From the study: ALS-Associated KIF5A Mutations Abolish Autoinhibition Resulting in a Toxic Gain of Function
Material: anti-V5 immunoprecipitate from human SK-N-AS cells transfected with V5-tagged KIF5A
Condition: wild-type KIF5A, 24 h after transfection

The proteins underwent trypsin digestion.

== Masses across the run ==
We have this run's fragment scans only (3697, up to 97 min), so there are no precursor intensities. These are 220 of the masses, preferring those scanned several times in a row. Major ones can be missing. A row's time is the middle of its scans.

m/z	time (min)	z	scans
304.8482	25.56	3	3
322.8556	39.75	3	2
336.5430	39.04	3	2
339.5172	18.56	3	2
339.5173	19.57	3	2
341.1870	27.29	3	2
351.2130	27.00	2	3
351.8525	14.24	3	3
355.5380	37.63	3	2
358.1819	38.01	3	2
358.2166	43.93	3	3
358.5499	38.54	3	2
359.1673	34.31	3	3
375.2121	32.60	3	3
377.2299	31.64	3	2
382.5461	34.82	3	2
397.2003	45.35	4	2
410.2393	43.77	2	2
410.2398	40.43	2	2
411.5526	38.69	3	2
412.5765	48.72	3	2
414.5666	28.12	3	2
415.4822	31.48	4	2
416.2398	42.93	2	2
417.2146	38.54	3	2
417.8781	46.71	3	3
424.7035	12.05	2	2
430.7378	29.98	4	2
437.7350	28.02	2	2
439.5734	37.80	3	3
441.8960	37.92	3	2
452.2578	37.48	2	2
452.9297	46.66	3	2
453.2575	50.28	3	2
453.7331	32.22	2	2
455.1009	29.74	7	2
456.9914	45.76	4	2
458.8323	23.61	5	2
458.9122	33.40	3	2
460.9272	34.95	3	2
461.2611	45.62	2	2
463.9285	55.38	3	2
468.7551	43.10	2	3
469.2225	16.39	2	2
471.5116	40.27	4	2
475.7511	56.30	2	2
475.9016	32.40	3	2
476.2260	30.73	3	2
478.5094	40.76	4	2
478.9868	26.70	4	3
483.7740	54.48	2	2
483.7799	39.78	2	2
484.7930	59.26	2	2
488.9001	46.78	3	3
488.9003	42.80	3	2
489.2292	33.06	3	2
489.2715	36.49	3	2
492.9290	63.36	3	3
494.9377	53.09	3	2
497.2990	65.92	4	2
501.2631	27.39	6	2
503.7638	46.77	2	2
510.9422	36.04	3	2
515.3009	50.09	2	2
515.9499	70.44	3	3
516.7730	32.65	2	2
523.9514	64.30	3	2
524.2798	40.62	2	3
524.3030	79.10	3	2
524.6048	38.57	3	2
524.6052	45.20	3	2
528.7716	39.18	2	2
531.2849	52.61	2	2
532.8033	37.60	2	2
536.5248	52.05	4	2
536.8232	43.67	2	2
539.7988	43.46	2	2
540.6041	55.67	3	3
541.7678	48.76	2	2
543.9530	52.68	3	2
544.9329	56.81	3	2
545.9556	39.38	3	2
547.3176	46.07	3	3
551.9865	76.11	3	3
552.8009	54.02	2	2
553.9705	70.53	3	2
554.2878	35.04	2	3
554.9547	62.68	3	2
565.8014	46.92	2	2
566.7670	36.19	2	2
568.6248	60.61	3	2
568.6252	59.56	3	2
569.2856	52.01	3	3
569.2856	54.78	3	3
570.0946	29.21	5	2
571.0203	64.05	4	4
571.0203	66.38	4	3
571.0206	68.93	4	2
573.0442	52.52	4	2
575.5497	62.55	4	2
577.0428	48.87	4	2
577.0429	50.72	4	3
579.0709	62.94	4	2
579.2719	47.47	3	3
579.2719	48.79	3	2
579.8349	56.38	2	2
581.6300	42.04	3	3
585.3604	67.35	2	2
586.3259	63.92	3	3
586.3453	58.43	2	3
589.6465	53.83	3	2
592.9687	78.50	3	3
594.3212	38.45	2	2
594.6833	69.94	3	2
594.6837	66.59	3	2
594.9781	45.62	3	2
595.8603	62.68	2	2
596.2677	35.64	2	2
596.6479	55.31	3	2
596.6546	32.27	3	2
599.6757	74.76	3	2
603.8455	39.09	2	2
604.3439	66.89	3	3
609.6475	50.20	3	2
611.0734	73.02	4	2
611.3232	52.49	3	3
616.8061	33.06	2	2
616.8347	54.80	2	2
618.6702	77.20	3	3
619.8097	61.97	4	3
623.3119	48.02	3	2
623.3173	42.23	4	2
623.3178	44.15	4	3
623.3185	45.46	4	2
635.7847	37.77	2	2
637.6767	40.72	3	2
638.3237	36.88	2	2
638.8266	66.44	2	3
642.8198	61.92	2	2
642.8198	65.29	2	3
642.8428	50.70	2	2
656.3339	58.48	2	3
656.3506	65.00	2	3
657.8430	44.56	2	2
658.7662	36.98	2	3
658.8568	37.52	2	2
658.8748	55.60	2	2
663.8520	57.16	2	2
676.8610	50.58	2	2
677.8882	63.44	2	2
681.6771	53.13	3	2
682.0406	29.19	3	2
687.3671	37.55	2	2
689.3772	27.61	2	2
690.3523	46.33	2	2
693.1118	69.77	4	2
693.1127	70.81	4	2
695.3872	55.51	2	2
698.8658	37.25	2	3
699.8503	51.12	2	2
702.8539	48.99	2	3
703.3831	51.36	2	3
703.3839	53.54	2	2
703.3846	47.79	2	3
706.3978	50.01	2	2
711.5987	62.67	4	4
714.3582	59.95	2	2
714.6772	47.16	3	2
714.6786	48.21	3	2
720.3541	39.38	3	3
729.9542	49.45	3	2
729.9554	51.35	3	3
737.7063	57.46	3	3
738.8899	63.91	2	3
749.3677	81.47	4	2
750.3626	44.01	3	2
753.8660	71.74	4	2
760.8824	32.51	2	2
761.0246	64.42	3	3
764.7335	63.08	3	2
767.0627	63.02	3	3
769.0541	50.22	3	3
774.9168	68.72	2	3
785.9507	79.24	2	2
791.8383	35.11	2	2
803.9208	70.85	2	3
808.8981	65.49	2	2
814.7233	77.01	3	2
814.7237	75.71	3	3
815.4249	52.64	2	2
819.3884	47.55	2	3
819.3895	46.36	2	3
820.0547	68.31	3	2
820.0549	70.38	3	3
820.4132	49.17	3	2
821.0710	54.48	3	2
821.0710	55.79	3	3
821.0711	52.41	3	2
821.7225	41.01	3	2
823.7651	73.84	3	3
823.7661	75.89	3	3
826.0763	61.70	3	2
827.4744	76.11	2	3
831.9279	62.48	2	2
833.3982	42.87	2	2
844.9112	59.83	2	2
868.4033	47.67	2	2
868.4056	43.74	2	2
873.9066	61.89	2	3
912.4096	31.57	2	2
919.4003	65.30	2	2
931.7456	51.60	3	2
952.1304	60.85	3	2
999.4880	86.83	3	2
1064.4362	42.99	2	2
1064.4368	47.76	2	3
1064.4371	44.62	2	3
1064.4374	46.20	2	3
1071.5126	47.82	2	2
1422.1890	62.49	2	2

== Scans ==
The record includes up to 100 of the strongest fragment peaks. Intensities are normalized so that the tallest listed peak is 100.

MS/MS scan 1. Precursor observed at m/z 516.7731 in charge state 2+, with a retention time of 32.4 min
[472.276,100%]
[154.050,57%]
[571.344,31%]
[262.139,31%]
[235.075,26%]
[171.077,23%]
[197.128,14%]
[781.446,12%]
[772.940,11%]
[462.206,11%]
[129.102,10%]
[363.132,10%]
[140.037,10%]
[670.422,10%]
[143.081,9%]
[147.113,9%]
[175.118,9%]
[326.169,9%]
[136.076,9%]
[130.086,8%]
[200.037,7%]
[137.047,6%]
Candidate: SM[Oxidation]QVVPLDK (0.99)
Protein: Guanine nucleotide-binding protein-like 3 (GNL3, Q9BVP2)
Interpreted peaks:
ion	m/z
y1 +K	147.113
y2 +D	262.139
y4 +PL	472.276
y5 +V	571.344
b2 +SM[Oxidation]	235.075
b3 +Q	363.132
b4 +V	462.206
y1-H2O	129.102
y1-NH3	130.086
y7-NH3	781.446
b2-CH4SO	171.077
internal-VP	197.128
internal-PLD	326.169

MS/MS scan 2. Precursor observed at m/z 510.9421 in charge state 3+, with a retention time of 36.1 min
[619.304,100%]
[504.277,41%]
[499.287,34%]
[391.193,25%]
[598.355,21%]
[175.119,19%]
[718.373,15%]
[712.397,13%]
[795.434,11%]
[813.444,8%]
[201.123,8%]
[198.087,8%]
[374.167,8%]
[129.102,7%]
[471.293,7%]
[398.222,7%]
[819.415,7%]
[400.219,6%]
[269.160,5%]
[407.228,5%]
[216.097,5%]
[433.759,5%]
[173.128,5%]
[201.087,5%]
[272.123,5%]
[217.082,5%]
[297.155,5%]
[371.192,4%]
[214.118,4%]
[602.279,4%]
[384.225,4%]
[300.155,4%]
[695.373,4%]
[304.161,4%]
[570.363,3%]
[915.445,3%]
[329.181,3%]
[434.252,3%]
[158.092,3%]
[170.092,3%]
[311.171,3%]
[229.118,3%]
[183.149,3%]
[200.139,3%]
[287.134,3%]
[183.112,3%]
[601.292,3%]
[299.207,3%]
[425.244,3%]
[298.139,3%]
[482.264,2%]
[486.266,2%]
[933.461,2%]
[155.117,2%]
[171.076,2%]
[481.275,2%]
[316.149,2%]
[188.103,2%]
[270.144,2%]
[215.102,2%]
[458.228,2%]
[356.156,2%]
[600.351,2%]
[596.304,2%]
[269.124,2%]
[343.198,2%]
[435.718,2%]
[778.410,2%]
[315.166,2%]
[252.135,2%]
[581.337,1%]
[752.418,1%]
Candidate: KAEAVVNTVDISER (0.99)
Protein: pre-rRNA 2'-O-ribose RNA methyltransferase FTSJ3 (FTSJ3, Q8IY81)
Interpreted peaks:
ion	m/z
y1 +R	175.119
y2 +E	304.161
y3 +S	391.193
y4 +I	504.277
y5 +D	619.304
y6 +V	718.373
y7 +T	819.415
y8 +N	933.461
b2 +KA	200.139
b3 +E	329.181
b4 +A	400.219
b5 +V	499.287
b6 +V	598.355
b7 +N	712.397
b8 +T	813.444
b8^2+	407.228
y1-NH3	158.092
y2-NH3	287.134
y3-NH3	374.167
y4-H2O	486.266
y5-H2O	601.292
y5-NH3	602.279
y8-H2O	915.445
y8-H2O^2+	458.228
b2-NH3	183.112
b3-H2O	311.171
b5-H2O	481.275
b5-NH3	482.264
b7-NH3	695.373
b8-H2O	795.434
b8-H2O^2+	398.222
a5	471.293
a6	570.363
internal-TV-CO	173.128
internal-NT-CO	188.103
internal-NT-H2O	198.087
internal-AE	201.087
internal-TV	201.123
internal-VN	214.118
internal-VD	215.102
internal-NT	216.097
internal-SE	217.082
internal-DI	229.118
internal-AEA	272.123
internal-VNT-H2O	297.155
internal-TVD-H2O	298.139
internal-EAV	300.155
internal-VNT	315.166
internal-TVD	316.149
internal-AEAV	371.192
internal-AVVN	384.225

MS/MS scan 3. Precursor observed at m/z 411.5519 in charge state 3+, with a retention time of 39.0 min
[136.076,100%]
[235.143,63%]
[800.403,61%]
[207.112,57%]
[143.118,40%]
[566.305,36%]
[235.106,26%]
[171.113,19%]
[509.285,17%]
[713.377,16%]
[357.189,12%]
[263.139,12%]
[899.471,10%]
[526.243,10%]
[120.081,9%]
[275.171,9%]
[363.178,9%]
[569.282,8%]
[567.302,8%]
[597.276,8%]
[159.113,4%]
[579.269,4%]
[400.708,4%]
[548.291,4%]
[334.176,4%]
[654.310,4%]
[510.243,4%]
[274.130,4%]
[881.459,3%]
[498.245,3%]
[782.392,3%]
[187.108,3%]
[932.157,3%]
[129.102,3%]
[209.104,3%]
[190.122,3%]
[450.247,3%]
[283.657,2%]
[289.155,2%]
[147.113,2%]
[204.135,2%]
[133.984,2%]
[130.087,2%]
Candidate: VAYVSFGPHAGK (0.99)
Protein: Large ribosomal subunit protein eL14 (RPL14, P50914)
Interpreted peaks:
ion	m/z
y1 +K	147.113
y2 +G	204.135
y3 +A	275.171
y5 +PH	509.285
y6 +G	566.305
y6^2+	283.657
y7 +F	713.377
y7^2+	357.189
y8 +S	800.403
y8^2+	400.708
y9 +V	899.471
y9^2+	450.247
y11^2+ +AY	567.302
b2 +VA	171.113
b3 +Y	334.176
y1-H2O	129.102
y1-NH3	130.087
y2-NH3	187.108
y8-H2O	782.392
y9-H2O	881.459
a2	143.118
internal-AY-CO	207.112
internal-HA	209.104
internal-AY	235.106
internal-YV-CO	235.143
internal-YV	263.139
internal-GPHA	363.178
immonium F	120.081
immonium Y	136.076

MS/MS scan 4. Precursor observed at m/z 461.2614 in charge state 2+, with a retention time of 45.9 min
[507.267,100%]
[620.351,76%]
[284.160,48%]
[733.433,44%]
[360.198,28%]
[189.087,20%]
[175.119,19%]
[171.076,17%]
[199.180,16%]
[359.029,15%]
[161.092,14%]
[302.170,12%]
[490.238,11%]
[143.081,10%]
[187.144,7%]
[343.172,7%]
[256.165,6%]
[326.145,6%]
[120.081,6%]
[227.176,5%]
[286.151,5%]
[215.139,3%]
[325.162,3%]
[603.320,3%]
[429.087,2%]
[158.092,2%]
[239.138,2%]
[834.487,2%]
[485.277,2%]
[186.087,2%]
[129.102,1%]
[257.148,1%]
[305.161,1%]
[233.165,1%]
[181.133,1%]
Candidate: STLLFGQR (0.99)
Protein: Kinesin-1 heavy chain (KIF5B, P33176)
Interpreted peaks:
ion	m/z
y1 +R	175.119
y3 +GQ	360.198
y4 +F	507.267
y5 +L	620.351
y6 +L	733.433
y7 +T	834.487
b2 +ST	189.087
b3 +L	302.170
y1-NH3	158.092
y2-NH3	286.151
y3-NH3	343.172
y4-NH3	490.238
y5-NH3	603.320
b2-H2O	171.076
b3-H2O	284.160
a2	161.092
internal-GQ	186.087
internal-TL-CO	187.144
internal-LL-CO	199.180
internal-TL	215.139
internal-LL	227.176
immonium F	120.081

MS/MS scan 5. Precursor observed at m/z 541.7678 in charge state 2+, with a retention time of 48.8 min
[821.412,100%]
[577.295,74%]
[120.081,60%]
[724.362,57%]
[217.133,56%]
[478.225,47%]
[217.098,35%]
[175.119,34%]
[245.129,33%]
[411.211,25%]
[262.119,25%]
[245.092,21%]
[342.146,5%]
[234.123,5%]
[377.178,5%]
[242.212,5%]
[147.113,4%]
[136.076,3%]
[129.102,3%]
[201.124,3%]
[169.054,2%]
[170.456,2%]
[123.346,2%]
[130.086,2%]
Candidate: FNPFVTSDR (0.99)
Protein: Ribosomal protein uL24-like (RPL26L1, Q9UNX3) (or a close relative)
Interpreted peaks:
ion	m/z
y1 +R	175.119
y3 +SD	377.178
y4 +T	478.225
y5 +V	577.295
y6 +F	724.362
y7 +P	821.412
y7^2+	411.211
b2 +FN	262.119
b2-NH3	245.092
b3-NH3	342.146
a2	234.123
internal-VT	201.124
internal-PF-CO	217.133
internal-PF	245.129
immonium F	120.081

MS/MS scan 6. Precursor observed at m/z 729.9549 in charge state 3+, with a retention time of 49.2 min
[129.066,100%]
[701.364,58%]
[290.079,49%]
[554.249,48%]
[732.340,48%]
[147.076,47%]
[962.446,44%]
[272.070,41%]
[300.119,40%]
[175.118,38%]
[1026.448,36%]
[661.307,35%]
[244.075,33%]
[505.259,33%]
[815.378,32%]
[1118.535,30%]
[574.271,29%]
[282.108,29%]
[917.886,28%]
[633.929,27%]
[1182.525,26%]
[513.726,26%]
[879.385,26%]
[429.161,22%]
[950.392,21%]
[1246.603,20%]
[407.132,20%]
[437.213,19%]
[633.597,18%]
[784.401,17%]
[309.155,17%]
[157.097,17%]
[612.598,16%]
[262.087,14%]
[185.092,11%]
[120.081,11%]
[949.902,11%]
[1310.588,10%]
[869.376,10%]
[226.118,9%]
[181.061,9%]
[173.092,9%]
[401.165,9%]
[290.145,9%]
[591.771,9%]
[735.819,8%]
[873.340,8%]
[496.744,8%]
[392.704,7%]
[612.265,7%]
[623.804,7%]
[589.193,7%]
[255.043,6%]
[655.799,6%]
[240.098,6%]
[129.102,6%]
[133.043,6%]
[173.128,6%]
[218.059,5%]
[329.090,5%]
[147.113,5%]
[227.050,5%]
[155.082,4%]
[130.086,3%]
Candidate: EC[Carbamidomethyl]PSDEC[Carbamidomethyl]GAGVFM[Oxidation]ASHFDR (0.99)
Protein: Ubiquitin-ribosomal protein eS31 fusion protein (RPS27A, P62979)
Interpreted peaks:
ion	m/z
y1 +R	175.118
y2 +D	290.145
y3 +F	437.213
y4 +H	574.271
y5 +S	661.307
y6 +A	732.340
y7 +M[Oxidation]	879.385
y8 +F	1026.448
y8^2+	513.726
y10 +GV	1182.525
y10^2+	591.771
y12 +GA	1310.588
y12^2+	655.799
y13^2+ +C[Carbamidomethyl]	735.819
y17^2+	949.902
y17^3+	633.597
b2 +EC[Carbamidomethyl]	290.079
b5 +PSD	589.193
y7-CH4SO	815.378
y8-CH4SO	962.446
y9-H2O^2+	554.249
y10-CH4SO	1118.535
y12-CH4SO^2+	623.804
y17-CH4SO^2+	917.886
b2-H2O	272.070
a2	262.087
internal-PSD-H2O	282.108
internal-PSD	300.119
internal-PSDE	429.161
immonium F	120.081
immonium C(cam)	133.043
y17^3+ M+1	633.929

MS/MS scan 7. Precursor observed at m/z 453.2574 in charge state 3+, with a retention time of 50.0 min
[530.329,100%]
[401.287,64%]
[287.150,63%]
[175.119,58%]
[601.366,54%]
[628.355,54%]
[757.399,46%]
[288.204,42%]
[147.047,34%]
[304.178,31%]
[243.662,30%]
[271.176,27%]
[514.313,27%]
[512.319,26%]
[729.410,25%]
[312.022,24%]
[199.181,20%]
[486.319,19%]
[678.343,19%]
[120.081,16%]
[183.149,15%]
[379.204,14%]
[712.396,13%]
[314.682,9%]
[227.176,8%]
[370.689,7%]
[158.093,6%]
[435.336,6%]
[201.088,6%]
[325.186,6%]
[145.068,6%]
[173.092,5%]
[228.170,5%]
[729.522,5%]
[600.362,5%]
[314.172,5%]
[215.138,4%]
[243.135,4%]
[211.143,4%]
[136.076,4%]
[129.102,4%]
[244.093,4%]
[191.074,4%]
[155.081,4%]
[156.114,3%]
Candidate: FRPLNEAEILR (0.99)
Protein: Kinesin heavy chain isoform 5C (KIF5C, O60282)
Interpreted peaks:
ion	m/z
y1 +R	175.119
y2 +L	288.204
y3 +I	401.287
y4 +E	530.329
y5 +A	601.366
b2 +FR	304.178
b4 +PL	514.313
b5 +N	628.355
b5^2+	314.682
b6 +E	757.399
b6^2+	379.204
y1-NH3	158.093
y2-NH3	271.176
y4-H2O	512.319
y6-H2O	712.396
b2-NH3	287.150
b6-NH3^2+	370.689
a4	486.319
a5	600.362
internal-EA-CO	173.092
internal-PL-CO	183.149
internal-IL-CO	199.181
internal-EA	201.088
internal-PL	211.143
internal-EI-CO	215.138
internal-IL	227.176
internal-EI	243.135
internal-NE	244.093
internal-AEI	314.172
internal-PLN	325.186
immonium F	120.081

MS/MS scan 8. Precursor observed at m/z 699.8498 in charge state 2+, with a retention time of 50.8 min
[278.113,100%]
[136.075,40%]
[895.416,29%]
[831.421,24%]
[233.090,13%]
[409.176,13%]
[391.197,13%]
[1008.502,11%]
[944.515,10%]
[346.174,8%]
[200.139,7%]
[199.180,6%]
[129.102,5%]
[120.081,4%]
Candidate: YNILGTNTIM[Oxidation]DK (0.90)
Protein: Heterogeneous nuclear ribonucleoprotein U (HNRNPU, Q00839)
Interpreted peaks:
ion	m/z
y3 +M[Oxidation]DK	409.176
y8	895.416
y9 +L	1008.502
b2 +YN	278.113
b3 +I	391.197
y1-H2O	129.102
y8-CH4SO	831.421
immonium Y	136.075

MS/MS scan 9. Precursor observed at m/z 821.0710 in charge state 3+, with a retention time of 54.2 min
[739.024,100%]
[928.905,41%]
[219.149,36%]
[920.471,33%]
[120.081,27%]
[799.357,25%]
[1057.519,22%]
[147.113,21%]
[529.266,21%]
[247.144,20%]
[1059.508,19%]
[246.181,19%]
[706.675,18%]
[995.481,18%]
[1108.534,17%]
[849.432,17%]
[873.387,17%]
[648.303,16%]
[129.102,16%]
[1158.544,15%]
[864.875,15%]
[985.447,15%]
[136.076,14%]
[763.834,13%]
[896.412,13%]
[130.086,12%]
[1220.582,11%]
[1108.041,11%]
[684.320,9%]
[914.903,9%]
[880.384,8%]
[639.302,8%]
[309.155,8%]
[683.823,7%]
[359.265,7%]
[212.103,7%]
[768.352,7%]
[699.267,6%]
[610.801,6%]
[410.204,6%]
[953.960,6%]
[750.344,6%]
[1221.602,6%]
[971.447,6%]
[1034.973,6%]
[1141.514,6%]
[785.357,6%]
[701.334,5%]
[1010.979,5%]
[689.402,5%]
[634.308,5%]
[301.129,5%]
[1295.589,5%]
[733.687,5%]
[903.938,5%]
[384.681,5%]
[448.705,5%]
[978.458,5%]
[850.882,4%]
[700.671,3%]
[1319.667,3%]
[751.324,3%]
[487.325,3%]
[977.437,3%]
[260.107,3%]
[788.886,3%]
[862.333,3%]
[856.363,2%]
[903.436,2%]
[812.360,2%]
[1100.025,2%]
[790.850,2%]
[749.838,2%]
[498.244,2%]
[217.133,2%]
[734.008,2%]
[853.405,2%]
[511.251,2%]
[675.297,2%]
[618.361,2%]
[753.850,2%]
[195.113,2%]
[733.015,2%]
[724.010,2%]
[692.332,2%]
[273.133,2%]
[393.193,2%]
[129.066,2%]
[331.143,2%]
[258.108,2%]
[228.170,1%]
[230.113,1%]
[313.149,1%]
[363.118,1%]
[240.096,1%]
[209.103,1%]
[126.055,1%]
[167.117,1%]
Candidate: VFPPNTTQEQVYHAC[Carbamidomethyl]AMQIVK (0.99)
Protein: Kinesin heavy chain isoform 5A (KIF5A, Q12840)
Interpreted peaks:
ion	m/z
y1 +K	147.113
y2 +V	246.181
y3 +I	359.265
y4 +Q	487.325
y5 +M	618.361
y6 +A	689.402
y7 +C[Carbamidomethyl]	849.432
y8 +A	920.471
y9 +H	1057.519
y9^2+	529.266
y10 +Y	1220.582
y10^2+	610.801
y11 +V	1319.667
y13^2+ +EQ	788.886
y15^2+ +TQ	903.436
y16^2+ +T	953.960
y17^2+ +N	1010.979
y18^2+ +P	1059.508
y18^3+	706.675
y19^2+ +P	1108.041
y19^3+	739.024
b2 +VF	247.144
y1-H2O	129.102
y1-NH3	130.086
y2-H2O	228.170
a2	219.149
internal-PPN	309.155
internal-PNT	313.149
internal-AMQ	331.143
internal-PPNT	410.204
internal-PPNTT	511.251
immonium F	120.081
immonium Y	136.076
y15^2+ M+1	903.938
y19^2+ M+1	1108.534

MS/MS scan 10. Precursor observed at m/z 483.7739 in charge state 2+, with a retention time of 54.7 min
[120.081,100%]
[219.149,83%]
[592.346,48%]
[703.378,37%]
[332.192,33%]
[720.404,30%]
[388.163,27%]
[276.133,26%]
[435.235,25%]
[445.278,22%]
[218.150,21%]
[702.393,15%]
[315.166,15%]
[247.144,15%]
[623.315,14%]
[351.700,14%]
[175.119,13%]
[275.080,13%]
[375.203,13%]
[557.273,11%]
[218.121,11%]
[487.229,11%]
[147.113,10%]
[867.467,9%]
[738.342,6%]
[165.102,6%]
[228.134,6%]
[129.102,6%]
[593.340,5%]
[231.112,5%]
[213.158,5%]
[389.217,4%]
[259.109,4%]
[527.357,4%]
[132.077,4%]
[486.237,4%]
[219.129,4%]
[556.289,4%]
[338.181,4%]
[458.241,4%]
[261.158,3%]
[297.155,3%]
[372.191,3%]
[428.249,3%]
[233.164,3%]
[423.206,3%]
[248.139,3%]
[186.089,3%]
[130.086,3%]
Candidate: VFQFLNAK (0.99)
Protein: Large ribosomal subunit protein eL24 (RPL24, P83731)
Interpreted peaks:
ion	m/z
y1 +K	147.113
y2 +A	218.150
y3 +N	332.192
y4 +L	445.278
y5 +F	592.346
y6 +Q	720.404
y7 +F	867.467
b2 +VF	247.144
b3 +Q	375.203
y1-H2O	129.102
y1-NH3	130.086
y3-NH3	315.166
y4-NH3	428.249
y6-NH3	703.378
a2	219.149
internal-NA	186.089
internal-LN	228.134
internal-FL-CO	233.164
internal-FQ-CO	248.139
internal-FL	261.158
internal-FQ	276.133
internal-QFL	389.217
immonium F	120.081

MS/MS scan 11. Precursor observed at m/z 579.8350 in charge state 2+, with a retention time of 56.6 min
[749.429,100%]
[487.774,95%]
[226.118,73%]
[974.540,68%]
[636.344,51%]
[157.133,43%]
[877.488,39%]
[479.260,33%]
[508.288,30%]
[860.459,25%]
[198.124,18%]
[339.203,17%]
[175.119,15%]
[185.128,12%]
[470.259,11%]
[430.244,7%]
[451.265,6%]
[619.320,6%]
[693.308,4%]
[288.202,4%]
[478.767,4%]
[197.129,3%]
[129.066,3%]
Candidate: AIPQLQGYLR (0.99)
Protein: Large ribosomal subunit protein eL6 (RPL6, Q02878)
Interpreted peaks:
ion	m/z
y1 +R	175.119
y2 +L	288.202
y3 +Y	451.265
y4 +G	508.288
y5 +Q	636.344
y6 +L	749.429
y7 +Q	877.488
y8 +P	974.540
y8^2+	487.774
b2 +AI	185.128
y5-NH3	619.320
y7-NH3	860.459
y8-NH3^2+	479.260
a2	157.133
internal-PQ-CO	198.124
internal-PQ	226.118
internal-IPQ	339.203

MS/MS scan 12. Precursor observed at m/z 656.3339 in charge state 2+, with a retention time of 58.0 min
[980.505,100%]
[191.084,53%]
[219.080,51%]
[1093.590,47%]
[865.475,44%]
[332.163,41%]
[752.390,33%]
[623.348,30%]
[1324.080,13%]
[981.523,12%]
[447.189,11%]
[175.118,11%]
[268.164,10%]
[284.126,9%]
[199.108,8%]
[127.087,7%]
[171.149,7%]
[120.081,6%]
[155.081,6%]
Candidate: M[Oxidation]ALDIEIATYR (0.99)
Protein: Vimentin (VIM, P08670) (or a close relative)
Interpreted peaks:
ion	m/z
y1 +R	175.118
y5	623.348
y6 +E	752.390
y7 +I	865.475
y8 +D	980.505
y9 +L	1093.590
b2 +M[Oxidation]A	219.080
b3 +L	332.163
b4 +D	447.189
b2-CH4SO	155.081
b3-CH4SO	268.164
a2	191.084

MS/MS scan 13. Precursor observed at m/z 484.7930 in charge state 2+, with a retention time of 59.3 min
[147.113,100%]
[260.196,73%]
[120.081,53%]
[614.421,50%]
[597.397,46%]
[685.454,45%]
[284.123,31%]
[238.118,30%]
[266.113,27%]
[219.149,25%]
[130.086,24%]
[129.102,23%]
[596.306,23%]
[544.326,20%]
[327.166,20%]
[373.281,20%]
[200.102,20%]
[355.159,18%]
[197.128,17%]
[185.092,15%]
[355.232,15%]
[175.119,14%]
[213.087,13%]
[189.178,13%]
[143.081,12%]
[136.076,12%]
Candidate: [Gln->pyro-Glu]-QTAAQLILK (0.99)
Protein: Core histone macro-H2A.1 (MACROH2A1, O75367)
Interpreted peaks:
ion	m/z
y1 +K	147.113
y2 +L	260.196
y3 +I	373.281
y5 +QL	614.421
y6 +A	685.454
b2 +[Gln->pyro-Glu]-QT	213.087
b3 +A	284.123
b4 +A	355.159
b6 +QL	596.306
y1-H2O	129.102
y1-NH3	130.086
y5-NH3	597.397
b3-H2O	266.113
a2	185.092
a4	327.166
internal-AA	143.081
internal-AQ	200.102
internal-QLI	355.232

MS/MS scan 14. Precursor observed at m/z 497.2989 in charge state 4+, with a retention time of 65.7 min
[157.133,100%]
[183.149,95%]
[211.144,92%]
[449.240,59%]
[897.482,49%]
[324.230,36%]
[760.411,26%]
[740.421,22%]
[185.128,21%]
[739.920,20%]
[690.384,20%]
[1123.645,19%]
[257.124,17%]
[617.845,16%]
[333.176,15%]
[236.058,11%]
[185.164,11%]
Candidate: ALPLIVGAQLIHADKLGEK (0.90)
Protein: Heterochromatin protein 1-binding protein 3 (HP1BP3, Q5SSJ5)
Interpreted peaks:
ion	m/z
y3 +GEK	333.176
y7	760.411
y8 +H	897.482
y8^2+	449.240
y10 +LI	1123.645
y13^2+ +GAQ	690.384
y14^2+ +V	739.920
b2 +AL	185.128
y11-NH3^2+	617.845
a2	157.133
internal-LP-CO	183.149
internal-LP	211.144
internal-GAQ	257.124
internal-LPL	324.230
y14^2+ M+1	740.421

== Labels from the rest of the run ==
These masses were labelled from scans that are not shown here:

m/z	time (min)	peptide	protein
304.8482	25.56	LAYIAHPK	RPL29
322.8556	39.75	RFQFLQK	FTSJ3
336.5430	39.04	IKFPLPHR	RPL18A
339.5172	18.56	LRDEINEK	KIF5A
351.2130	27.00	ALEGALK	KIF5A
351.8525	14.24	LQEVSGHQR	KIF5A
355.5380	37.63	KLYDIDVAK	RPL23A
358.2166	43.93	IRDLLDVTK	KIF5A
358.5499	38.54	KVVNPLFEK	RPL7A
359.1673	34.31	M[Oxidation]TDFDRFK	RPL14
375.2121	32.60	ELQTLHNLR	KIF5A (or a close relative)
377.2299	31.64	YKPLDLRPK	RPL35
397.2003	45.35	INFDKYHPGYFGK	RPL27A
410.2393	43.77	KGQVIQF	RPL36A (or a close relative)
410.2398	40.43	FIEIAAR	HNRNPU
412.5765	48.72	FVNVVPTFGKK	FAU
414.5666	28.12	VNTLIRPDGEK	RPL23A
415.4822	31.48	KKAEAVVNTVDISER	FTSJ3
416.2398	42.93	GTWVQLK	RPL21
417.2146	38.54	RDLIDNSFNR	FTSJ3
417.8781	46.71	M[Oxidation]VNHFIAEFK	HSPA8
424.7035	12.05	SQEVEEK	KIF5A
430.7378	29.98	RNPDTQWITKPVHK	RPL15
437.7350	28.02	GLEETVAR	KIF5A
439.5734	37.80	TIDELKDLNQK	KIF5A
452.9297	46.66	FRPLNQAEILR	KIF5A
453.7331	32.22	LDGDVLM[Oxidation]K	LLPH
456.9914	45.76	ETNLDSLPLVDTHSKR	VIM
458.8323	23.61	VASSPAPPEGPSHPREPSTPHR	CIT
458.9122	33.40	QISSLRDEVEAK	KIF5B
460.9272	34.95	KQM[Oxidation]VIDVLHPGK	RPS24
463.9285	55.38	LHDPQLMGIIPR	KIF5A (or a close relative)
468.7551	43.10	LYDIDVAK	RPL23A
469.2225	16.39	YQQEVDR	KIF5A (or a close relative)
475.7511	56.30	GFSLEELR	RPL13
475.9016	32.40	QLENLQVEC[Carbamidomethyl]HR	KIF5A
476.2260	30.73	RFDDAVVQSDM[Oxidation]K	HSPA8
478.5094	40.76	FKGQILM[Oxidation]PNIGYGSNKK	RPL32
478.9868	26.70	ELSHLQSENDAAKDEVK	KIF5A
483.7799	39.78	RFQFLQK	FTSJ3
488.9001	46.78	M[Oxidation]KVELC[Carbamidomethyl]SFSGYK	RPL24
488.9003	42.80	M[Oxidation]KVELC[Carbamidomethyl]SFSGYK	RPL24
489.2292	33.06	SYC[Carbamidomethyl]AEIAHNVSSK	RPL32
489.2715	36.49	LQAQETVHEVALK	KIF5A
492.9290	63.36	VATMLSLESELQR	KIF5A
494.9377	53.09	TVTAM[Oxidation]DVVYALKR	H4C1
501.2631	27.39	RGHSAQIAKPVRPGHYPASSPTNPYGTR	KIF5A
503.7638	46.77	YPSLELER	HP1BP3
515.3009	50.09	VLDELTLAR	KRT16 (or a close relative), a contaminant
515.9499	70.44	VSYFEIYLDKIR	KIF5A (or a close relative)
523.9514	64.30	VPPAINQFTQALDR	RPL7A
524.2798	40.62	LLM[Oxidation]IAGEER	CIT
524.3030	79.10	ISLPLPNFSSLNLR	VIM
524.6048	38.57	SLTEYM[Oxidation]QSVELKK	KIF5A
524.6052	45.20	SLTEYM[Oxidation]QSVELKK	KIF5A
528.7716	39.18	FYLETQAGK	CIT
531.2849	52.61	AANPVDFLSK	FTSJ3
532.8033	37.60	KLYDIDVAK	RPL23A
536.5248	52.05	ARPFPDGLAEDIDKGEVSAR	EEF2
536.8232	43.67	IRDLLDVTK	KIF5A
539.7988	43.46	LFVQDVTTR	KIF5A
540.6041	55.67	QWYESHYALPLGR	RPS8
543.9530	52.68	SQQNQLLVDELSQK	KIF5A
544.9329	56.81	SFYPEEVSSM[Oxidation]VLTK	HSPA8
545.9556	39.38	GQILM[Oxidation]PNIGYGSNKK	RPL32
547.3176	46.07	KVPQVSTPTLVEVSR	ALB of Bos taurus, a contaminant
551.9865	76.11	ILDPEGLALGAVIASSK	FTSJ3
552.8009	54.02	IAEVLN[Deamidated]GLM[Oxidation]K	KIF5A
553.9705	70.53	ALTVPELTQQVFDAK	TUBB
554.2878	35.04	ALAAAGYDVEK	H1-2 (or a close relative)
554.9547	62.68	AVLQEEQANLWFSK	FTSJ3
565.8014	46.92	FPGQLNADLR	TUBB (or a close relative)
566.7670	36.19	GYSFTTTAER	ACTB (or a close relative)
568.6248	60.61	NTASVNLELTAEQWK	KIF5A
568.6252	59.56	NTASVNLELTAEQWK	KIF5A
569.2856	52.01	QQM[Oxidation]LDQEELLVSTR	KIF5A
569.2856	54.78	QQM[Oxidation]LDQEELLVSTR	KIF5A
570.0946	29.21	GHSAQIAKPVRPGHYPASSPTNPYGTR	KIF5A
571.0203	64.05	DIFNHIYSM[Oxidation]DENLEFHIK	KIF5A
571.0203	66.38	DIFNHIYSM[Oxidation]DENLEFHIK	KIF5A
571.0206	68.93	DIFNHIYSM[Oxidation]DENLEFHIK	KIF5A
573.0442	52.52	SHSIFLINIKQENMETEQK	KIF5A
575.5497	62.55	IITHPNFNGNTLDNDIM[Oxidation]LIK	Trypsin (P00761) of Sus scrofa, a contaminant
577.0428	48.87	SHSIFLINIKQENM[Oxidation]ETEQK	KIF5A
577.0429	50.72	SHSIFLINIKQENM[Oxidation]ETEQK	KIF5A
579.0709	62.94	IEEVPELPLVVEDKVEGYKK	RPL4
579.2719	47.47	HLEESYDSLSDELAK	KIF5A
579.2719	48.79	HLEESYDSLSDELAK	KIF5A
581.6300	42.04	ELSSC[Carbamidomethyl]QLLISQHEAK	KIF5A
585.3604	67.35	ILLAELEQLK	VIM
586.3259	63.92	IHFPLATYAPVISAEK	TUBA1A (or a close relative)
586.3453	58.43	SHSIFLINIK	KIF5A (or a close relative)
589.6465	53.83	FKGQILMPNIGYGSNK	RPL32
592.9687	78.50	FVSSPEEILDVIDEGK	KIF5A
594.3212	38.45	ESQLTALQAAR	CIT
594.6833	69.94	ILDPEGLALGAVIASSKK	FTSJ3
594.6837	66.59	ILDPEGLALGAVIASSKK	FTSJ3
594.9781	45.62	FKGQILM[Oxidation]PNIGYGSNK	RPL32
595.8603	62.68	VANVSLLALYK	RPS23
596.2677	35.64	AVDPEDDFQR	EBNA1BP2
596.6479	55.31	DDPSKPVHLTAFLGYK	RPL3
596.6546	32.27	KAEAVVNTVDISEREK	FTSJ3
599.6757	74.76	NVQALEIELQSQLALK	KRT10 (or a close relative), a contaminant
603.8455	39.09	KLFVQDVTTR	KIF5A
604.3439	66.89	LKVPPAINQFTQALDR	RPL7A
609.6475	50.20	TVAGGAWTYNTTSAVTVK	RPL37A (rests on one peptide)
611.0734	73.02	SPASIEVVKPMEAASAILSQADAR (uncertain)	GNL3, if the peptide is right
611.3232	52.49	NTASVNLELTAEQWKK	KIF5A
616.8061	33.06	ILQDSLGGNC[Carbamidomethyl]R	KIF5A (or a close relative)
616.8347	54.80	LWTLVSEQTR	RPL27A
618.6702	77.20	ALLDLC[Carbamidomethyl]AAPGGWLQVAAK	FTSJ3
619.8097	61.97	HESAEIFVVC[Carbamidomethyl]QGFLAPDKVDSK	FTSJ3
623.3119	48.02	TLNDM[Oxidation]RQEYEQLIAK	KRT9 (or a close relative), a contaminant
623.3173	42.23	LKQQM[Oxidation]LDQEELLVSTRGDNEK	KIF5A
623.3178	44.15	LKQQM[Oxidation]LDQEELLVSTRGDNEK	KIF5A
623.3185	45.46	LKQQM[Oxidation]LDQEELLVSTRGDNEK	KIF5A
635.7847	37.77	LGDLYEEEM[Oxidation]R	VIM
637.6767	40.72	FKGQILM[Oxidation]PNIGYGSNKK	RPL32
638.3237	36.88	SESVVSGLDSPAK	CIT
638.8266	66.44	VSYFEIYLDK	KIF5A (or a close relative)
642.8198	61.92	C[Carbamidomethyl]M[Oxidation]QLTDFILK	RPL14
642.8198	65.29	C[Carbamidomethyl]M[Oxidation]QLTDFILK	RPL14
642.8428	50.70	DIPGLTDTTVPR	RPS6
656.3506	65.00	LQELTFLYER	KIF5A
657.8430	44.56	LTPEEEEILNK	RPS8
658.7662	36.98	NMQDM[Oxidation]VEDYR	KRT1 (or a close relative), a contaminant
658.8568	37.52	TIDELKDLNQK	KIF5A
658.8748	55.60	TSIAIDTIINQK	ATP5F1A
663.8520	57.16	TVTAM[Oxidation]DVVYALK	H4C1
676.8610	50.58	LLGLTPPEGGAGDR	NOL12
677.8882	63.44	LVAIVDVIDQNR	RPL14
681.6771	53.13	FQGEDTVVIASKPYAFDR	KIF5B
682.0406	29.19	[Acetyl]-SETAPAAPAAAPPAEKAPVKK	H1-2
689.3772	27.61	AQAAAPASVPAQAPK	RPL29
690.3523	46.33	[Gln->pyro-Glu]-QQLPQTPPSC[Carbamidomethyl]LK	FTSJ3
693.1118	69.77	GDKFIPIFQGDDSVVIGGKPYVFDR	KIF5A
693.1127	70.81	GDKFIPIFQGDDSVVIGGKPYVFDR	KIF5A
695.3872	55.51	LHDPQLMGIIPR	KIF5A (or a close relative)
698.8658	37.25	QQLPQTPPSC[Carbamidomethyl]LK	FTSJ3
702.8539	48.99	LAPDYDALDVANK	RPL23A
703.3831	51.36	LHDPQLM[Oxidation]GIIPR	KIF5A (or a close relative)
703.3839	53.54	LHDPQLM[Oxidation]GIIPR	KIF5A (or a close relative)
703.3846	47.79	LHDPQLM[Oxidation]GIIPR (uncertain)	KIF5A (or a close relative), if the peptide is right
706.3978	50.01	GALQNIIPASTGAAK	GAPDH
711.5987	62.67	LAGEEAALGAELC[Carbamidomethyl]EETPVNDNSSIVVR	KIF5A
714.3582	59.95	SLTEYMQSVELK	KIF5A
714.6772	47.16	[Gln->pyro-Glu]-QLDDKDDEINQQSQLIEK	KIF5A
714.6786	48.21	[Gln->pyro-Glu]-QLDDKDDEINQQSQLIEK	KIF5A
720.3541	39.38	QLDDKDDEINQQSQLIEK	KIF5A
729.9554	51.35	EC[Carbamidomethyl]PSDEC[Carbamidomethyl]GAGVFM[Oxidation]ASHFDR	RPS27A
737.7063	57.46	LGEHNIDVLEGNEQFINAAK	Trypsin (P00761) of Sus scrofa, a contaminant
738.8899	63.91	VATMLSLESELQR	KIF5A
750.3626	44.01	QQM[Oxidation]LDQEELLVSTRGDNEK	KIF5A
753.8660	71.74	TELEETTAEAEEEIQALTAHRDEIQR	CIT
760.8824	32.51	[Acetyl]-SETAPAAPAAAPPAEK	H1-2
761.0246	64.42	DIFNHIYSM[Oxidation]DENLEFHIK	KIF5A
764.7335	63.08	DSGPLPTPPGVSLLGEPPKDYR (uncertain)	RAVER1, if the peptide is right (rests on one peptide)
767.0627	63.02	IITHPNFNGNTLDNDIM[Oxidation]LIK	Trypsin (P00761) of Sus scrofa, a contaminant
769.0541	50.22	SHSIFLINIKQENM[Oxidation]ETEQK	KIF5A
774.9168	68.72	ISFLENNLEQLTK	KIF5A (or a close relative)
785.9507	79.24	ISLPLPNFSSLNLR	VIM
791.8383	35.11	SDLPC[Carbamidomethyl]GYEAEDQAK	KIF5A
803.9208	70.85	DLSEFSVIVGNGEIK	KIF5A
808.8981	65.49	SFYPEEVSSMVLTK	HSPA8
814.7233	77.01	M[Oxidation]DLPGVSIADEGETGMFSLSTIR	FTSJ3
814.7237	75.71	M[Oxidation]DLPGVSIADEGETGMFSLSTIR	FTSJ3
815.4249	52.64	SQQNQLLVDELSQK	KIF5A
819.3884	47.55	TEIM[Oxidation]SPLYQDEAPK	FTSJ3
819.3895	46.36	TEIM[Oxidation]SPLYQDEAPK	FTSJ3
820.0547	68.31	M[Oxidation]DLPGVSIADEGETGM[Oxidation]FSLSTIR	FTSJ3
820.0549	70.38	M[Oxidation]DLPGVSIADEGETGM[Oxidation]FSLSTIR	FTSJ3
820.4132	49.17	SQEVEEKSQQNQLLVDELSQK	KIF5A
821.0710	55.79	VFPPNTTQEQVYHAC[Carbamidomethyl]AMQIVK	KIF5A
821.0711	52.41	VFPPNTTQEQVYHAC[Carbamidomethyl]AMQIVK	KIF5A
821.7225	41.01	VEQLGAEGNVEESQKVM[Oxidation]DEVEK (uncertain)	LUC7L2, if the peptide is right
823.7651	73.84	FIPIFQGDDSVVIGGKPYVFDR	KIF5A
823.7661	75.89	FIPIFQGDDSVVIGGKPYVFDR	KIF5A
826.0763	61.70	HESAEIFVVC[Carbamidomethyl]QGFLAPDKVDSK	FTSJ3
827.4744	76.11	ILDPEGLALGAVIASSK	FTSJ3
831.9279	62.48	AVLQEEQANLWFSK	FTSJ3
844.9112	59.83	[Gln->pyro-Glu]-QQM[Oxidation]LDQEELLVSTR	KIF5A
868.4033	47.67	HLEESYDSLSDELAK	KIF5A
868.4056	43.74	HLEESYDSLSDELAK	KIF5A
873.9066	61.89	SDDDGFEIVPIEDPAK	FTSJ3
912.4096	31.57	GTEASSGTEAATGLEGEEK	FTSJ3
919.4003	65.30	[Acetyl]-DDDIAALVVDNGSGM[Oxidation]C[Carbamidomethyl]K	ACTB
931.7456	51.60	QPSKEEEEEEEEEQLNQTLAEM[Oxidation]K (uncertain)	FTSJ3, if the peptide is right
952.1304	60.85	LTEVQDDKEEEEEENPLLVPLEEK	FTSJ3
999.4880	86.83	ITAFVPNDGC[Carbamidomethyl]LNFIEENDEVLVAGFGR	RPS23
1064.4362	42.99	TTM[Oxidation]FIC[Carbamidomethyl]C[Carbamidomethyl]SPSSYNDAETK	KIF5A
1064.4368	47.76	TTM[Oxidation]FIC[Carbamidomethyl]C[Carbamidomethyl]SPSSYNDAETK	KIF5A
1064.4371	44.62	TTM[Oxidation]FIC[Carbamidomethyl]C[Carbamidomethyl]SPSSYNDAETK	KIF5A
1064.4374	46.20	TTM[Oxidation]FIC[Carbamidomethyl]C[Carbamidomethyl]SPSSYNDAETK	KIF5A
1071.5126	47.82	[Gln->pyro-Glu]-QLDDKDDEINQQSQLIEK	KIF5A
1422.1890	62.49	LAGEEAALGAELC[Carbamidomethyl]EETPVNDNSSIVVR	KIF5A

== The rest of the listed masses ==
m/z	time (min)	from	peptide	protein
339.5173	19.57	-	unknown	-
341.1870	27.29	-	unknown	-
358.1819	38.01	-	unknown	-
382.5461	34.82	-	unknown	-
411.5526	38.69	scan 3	VAYVSFGPHAGK	RPL14
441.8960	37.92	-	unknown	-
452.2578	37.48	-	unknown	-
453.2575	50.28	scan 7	FRPLNEAEILR	KIF5C
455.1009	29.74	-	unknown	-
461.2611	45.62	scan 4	STLLFGQR	KIF5B
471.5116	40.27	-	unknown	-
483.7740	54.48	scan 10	VFQFLNAK	RPL24
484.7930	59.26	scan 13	[Gln->pyro-Glu]-QTAAQLILK	MACROH2A1
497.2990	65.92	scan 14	ALPLIVGAQLIHADKLGEK	HP1BP3
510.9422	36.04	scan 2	KAEAVVNTVDISER	FTSJ3
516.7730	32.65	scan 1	SM[Oxidation]QVVPLDK	GNL3
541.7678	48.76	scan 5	FNPFVTSDR	RPL26L1 (or a close relative)
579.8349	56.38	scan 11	AIPQLQGYLR	RPL6
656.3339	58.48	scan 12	M[Oxidation]ALDIEIATYR	VIM (or a close relative)
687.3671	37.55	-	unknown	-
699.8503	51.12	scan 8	YNILGTNTIM[Oxidation]DK	HNRNPU
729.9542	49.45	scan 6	EC[Carbamidomethyl]PSDEC[Carbamidomethyl]GAGVFM[Oxidation]ASHFDR	RPS27A
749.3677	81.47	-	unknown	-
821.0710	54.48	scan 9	VFPPNTTQEQVYHAC[Carbamidomethyl]AMQIVK	KIF5A
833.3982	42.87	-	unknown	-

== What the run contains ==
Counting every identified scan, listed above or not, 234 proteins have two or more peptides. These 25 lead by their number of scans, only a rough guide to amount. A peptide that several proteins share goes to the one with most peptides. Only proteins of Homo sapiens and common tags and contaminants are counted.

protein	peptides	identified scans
Kinesin heavy chain isoform 5A (KIF5A, Q12840)	103	605
pre-rRNA 2'-O-ribose RNA methyltransferase FTSJ3 (FTSJ3, Q8IY81)	40	131
Citron Rho-interacting kinase (CIT, O14578)	71	110
Large ribosomal subunit protein uL23 (RPL23A, P62750)	16	93
Vimentin (VIM, P08670)	35	63
Heat shock cognate 71 kDa protein (HSPA8, P11142)	26	57
Large ribosomal subunit protein eL24 (RPL24, P83731)	11	53
Kinesin-1 heavy chain (KIF5B, P33176)	25	39
Keratin, type II cytoskeletal 1 (KRT1, P04264), a common contaminant	27	37
Heterogeneous nuclear ribonucleoprotein U (HNRNPU, Q00839)	21	37
Small ribosomal subunit protein eS8 (RPS8, P62241)	15	34
Guanine nucleotide-binding protein-like 3 (GNL3, Q9BVP2)	21	33
Albumin (ALB, P02769, Bos taurus), a common contaminant	18	27
Nucleolar GTP-binding protein 2 (GNL2, Q13823)	21	26
ATP-dependent RNA helicase DDX54 (DDX54, Q8TDD1)	22	25
Keratin, type I cytoskeletal 9 (KRT9, P35527), a common contaminant	17	25
Large ribosomal subunit protein eL32 (RPL32, P62910)	8	25
Heat shock protein HSP 90-beta (HSP90AB1, P08238)	18	22
Keratin, type I cytoskeletal 10 (KRT10, P13645), a common contaminant	16	20
Ubiquitin-ribosomal protein eS31 fusion protein (RPS27A, P62979)	6	20
Trypsin (P00761, Sus scrofa), a common contaminant	4	20
Tubulin alpha-1A chain (TUBA1A, Q71U36) (or a close relative)	14	19
Tubulin beta chain (TUBB, P07437)	13	19
Large ribosomal subunit protein eL14 (RPL14, P50914)	5	19
Small ribosomal subunit protein eS26 (RPS26, P62854)	4	19